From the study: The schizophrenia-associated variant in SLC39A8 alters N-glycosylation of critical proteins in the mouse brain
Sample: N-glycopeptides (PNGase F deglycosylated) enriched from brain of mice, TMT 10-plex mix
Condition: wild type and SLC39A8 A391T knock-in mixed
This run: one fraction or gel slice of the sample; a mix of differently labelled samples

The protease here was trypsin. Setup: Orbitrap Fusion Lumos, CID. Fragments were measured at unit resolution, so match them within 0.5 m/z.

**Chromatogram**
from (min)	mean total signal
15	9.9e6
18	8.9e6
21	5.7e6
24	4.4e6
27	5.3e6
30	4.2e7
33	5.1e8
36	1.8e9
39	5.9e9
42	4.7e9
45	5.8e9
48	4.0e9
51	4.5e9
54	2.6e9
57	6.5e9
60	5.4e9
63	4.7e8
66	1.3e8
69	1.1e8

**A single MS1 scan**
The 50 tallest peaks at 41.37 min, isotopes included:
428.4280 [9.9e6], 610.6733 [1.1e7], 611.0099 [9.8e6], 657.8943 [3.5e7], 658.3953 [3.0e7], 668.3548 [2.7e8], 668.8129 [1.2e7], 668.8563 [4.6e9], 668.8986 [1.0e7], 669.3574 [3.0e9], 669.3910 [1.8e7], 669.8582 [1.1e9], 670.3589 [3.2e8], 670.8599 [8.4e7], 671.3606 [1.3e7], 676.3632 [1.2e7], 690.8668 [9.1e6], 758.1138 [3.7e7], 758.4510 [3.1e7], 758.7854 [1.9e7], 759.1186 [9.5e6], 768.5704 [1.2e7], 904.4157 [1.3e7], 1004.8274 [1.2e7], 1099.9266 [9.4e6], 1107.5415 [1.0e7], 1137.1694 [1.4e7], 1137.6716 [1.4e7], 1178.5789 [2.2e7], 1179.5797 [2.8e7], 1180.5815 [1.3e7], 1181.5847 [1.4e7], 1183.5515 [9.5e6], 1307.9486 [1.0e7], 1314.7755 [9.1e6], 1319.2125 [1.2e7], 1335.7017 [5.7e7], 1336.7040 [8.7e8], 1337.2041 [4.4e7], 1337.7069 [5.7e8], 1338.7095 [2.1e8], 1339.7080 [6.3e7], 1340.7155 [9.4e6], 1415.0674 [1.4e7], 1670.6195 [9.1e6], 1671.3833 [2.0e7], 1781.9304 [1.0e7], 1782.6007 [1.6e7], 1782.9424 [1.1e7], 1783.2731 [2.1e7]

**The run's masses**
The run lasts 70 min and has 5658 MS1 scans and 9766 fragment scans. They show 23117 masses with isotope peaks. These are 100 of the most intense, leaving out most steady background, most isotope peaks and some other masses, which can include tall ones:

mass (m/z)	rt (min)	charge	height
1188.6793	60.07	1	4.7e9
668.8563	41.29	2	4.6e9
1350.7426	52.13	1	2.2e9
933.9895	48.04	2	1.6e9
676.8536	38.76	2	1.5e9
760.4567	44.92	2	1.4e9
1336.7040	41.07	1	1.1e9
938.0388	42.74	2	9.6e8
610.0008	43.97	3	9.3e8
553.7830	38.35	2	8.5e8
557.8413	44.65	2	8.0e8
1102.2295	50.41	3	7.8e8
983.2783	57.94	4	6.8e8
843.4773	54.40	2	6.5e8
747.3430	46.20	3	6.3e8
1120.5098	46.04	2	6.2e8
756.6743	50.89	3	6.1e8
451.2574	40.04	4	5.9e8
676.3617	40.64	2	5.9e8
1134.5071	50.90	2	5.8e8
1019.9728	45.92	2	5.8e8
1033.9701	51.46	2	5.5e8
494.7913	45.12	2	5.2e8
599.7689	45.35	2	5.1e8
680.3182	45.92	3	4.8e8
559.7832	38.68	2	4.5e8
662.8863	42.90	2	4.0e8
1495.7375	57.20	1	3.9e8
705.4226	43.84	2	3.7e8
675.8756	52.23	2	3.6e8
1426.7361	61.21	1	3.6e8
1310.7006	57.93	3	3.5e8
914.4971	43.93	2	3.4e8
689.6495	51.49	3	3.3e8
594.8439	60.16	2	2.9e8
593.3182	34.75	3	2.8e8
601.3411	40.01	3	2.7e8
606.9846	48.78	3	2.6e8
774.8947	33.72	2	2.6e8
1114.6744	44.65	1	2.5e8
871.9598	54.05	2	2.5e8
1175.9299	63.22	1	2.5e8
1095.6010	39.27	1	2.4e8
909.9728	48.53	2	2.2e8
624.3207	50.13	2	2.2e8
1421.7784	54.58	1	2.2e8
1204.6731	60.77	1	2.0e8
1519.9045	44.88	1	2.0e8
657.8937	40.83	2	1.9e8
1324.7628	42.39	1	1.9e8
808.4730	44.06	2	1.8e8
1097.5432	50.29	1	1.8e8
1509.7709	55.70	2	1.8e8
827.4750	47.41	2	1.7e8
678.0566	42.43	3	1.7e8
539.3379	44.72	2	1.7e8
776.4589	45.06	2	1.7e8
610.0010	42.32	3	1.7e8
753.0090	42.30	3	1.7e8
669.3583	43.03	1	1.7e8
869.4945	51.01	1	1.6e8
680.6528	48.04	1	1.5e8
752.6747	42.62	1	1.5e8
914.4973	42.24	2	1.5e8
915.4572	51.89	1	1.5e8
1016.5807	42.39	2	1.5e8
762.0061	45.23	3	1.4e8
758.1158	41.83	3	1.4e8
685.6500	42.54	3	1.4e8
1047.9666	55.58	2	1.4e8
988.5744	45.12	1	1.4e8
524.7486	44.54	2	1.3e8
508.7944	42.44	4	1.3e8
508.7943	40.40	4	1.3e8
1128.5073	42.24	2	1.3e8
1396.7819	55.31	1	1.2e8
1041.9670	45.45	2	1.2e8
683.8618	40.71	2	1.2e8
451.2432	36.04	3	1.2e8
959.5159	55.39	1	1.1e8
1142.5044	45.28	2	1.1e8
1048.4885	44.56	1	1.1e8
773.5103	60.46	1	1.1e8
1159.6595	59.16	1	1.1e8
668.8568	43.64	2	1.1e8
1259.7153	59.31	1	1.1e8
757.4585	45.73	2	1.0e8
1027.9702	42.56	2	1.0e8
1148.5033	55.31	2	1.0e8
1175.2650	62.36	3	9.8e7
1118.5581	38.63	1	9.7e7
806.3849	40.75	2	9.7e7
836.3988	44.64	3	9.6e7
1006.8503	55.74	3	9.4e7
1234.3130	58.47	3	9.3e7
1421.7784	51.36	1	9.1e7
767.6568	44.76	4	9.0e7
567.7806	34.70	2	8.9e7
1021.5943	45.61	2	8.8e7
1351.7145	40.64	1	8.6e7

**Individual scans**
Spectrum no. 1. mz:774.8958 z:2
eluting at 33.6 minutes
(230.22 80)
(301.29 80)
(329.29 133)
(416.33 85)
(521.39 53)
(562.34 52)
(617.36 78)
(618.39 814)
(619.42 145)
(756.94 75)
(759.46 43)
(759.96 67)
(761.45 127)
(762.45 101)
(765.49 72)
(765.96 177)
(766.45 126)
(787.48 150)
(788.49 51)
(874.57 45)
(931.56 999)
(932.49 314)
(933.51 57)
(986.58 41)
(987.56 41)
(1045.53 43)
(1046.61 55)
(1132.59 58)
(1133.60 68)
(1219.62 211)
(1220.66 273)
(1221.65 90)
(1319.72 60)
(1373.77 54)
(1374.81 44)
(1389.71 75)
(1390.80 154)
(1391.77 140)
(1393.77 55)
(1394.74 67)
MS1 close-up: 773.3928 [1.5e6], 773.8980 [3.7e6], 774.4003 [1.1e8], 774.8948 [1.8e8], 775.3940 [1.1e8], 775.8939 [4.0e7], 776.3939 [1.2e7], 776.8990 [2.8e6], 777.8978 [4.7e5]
Plausible peptides:
1. [+229.1629]-VSSN[+0.9840]GSPQGSSVGR | very likely
2. [+229.1629]-VSSNGSPQGSSVGR as its M+1 isotope | long shot
The 1 Da shift has two readings: isotope or deamidation.
Fragment ions (best match): 562.34 [y6]; 787.48 [y8]; 874.57 [y9]; 931.56 [y10]; 1046.61 [y11]; 1133.60 [y12]; 1220.66 [y13]; 329.29 [b1]; 416.33 [b2]; 618.39 [b4]; 762.45 [b6]; 987.56 [b8]; 301.29 [a1]; 765.96 [precursor-H2O(2+)]; 619.42 [b4 M+1]; 788.49 [y8 M+1]; 932.49 [y10 M+1]; 1221.65 [y13 M+1]

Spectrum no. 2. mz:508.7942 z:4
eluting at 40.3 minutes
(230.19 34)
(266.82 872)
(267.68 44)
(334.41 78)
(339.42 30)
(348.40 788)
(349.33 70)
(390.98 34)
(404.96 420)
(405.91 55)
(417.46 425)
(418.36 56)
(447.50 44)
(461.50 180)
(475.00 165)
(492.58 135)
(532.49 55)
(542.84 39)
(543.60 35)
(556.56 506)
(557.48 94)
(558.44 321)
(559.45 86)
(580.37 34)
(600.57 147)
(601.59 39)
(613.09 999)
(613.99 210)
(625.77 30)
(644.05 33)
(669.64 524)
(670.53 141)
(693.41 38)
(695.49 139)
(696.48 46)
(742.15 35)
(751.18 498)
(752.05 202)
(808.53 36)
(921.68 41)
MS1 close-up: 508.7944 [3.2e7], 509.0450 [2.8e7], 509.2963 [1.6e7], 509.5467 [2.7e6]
Plausible peptides:
1. [+229.1629]-VGTAHIIYN[+0.9840]SVDK[+229.1629]R | near certain
Fragment ions: 532.49 [y2]; 266.82 [y2(2+)]; 417.46 [y5(2+)]; 475.00 [y6(2+)]; 556.56 [y7(2+)]; 613.09 [y8(2+)]; 669.64 [y9(2+)]; 492.58 [y10(3+)]; 558.44 [b4]; 695.49 [b5]; 348.40 [b5(2+)]; 808.53 [b6]; 404.96 [b6(2+)]; 921.68 [b7]; 461.50 [b7(2+)]; 542.84 [b8(2+)]; 600.57 [b9(2+)]; 644.05 [b10(2+)]; 693.41 [b11(2+)]; 751.18 [b12(2+)]; 742.15 [b12-H2O(2+)]; 559.45 [b4 M+1]; 696.48 [b5 M+1]

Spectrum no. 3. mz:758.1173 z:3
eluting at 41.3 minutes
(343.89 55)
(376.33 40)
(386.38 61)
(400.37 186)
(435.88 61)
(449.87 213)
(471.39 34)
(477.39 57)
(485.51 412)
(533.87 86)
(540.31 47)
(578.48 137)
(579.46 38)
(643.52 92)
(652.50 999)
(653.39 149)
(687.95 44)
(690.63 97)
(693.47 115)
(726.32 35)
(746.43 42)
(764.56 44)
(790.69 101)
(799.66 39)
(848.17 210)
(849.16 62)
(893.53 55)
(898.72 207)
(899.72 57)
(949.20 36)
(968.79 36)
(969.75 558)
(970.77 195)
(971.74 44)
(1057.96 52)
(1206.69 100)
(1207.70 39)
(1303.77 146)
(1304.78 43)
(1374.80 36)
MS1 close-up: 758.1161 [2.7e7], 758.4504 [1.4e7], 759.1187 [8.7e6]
Plausible peptides:
1. [+229.1629]-K[+229.1629]VLVAPPSEEAN[+0.9840]TTK[+229.1629] | near certain
Fragment ions: 376.33 [y1]; 477.39 [y2]; 578.48 [y3]; 693.47 [y4]; 764.56 [y5]; 893.53 [y6]; 1206.69 [y9]; 1303.77 [y10]; 652.50 [y10(2+)]; 1374.80 [y11]; 687.95 [y11(2+)]; 343.89 [b2(2+)]; 799.66 [b3]; 400.37 [b3(2+)]; 449.87 [b4(2+)]; 969.75 [b5]; 485.51 [b5(2+)]; 533.87 [b6(2+)]; 690.63 [b9(2+)]; 790.69 [b11(2+)]; 848.17 [b12(2+)]; 949.20 [b14(2+)]; 643.52 [y10-H2O(2+)]; 898.72 [b4 or b13(2+)]; 579.46 [y3 M+1]; 970.77 [b5 M+1]; 1207.70 [y9 M+1]; 1304.78 [y10 M+1]

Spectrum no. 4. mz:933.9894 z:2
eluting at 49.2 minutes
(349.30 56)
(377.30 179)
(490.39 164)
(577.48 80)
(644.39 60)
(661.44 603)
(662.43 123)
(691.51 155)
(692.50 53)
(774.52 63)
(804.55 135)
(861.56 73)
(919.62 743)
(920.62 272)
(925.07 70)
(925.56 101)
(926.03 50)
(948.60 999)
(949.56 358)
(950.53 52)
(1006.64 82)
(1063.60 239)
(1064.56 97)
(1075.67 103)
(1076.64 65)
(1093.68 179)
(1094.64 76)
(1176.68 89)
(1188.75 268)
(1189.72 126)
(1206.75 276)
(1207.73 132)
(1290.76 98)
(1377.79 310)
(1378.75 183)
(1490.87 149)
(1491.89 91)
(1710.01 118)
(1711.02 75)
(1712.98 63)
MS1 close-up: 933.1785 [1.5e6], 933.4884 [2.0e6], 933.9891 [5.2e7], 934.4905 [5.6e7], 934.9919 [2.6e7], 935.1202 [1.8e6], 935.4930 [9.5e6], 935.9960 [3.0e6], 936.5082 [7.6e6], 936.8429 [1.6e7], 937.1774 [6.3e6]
Plausible peptides:
1. [+229.1629]-FISNIDSSIPSGSTGR | near certain
Fragment ions: 661.44 [y7]; 774.52 [y8]; 861.56 [y9]; 948.60 [y10]; 1063.60 [y11]; 1176.68 [y12]; 1290.76 [y13]; 1377.79 [y14]; 1490.87 [y15]; 377.30 [b1]; 490.39 [b2]; 577.48 [b3]; 691.51 [b4]; 804.55 [b5]; 919.62 [b6]; 1006.64 [b7]; 1093.68 [b8]; 1206.75 [b9]; 644.39 [y7-NH3]; 1075.67 [b8-H2O]; 1188.75 [b9-H2O]; 349.30 [a1]; 925.07 [precursor-H2O(2+)]; 662.43 [y7 M+1]; 692.50 [b4 M+1]; 920.62 [b6 M+1]; 949.56 [y10 M+1]; 1064.56 [y11 M+1]; 1094.64 [b8 M+1]; 1207.73 [b9 M+1]; 1378.75 [y14 M+1]; 1491.89 [y15 M+1]

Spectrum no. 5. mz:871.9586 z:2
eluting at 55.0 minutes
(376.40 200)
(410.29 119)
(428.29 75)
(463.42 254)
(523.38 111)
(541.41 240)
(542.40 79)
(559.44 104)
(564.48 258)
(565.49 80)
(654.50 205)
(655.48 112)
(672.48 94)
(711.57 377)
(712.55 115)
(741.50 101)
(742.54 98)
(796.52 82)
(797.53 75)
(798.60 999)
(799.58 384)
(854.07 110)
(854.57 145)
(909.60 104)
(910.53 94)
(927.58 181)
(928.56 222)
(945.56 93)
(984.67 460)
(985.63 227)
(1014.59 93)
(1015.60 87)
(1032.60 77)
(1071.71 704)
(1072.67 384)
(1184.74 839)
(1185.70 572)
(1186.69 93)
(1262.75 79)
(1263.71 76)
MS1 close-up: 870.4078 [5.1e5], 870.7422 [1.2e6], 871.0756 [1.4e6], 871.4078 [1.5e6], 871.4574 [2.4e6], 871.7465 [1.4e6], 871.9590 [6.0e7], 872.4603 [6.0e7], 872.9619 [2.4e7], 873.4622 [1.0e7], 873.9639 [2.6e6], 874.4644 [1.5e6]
Plausible peptides:
1. ETNTILSWSFTSK[+229.1629] | near certain
Fragment ions: 376.40 [y1]; 463.42 [y2]; 564.48 [y3]; 711.57 [y4]; 798.60 [y5]; 984.67 [y6]; 1071.71 [y7]; 1184.74 [y8]; 559.44 [b5]; 672.48 [b6]; 945.56 [b8]; 1032.60 [b9]; 428.29 [b4-H2O]; 541.41 [b5-H2O]; 654.50 [b6-H2O]; 741.50 [b7-H2O]; 927.58 [b8-H2O]; 928.56 [b8-NH3]; 1014.59 [b9-H2O]; 1262.75 [b11-H2O]; 565.49 [y3 M+1]; 712.55 [y4 M+1]; 799.58 [y5 M+1]; 985.63 [y6 M+1]; 1072.67 [y7 M+1]; 1185.70 [y8 M+1]

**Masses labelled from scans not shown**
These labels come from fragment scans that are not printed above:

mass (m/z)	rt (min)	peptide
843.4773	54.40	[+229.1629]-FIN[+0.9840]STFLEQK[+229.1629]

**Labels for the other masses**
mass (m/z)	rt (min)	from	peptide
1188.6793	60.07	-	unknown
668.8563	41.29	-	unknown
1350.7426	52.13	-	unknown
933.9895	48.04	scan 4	[+229.1629]-FISNIDSSIPSGSTGR
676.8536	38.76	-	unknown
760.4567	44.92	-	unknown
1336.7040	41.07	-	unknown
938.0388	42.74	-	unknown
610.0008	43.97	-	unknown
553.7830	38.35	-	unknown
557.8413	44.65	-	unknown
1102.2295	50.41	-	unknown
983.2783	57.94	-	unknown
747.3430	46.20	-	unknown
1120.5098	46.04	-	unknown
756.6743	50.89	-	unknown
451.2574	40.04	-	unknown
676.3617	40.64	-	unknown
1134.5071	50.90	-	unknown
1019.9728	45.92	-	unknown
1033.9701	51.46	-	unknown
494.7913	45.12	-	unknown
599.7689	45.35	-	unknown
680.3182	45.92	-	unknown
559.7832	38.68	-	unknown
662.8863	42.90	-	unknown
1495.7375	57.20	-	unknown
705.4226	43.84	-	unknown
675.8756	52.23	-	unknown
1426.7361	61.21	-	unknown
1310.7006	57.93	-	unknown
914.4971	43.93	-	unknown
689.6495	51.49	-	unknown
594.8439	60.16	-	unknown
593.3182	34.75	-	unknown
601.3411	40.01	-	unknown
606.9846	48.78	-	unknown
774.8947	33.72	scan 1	[+229.1629]-VSSN[+0.9840]GSPQGSSVGR
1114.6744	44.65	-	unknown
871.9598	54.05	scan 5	ETNTILSWSFTSK[+229.1629]
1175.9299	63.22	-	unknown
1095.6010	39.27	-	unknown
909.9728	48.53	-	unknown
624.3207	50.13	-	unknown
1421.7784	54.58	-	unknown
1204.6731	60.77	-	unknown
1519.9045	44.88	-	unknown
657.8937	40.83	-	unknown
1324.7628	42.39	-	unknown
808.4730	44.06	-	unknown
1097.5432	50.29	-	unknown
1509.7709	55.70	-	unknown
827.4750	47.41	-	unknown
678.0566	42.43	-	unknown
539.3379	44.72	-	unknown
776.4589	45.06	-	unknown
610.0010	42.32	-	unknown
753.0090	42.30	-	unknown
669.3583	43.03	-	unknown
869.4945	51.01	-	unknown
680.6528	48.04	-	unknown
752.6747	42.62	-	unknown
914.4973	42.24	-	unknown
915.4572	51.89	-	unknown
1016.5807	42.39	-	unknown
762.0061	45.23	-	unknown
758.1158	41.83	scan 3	[+229.1629]-K[+229.1629]VLVAPPSEEAN[+0.9840]TTK[+229.1629]
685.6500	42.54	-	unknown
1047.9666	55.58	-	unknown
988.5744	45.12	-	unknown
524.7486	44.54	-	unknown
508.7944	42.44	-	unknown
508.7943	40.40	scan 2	[+229.1629]-VGTAHIIYN[+0.9840]SVDK[+229.1629]R
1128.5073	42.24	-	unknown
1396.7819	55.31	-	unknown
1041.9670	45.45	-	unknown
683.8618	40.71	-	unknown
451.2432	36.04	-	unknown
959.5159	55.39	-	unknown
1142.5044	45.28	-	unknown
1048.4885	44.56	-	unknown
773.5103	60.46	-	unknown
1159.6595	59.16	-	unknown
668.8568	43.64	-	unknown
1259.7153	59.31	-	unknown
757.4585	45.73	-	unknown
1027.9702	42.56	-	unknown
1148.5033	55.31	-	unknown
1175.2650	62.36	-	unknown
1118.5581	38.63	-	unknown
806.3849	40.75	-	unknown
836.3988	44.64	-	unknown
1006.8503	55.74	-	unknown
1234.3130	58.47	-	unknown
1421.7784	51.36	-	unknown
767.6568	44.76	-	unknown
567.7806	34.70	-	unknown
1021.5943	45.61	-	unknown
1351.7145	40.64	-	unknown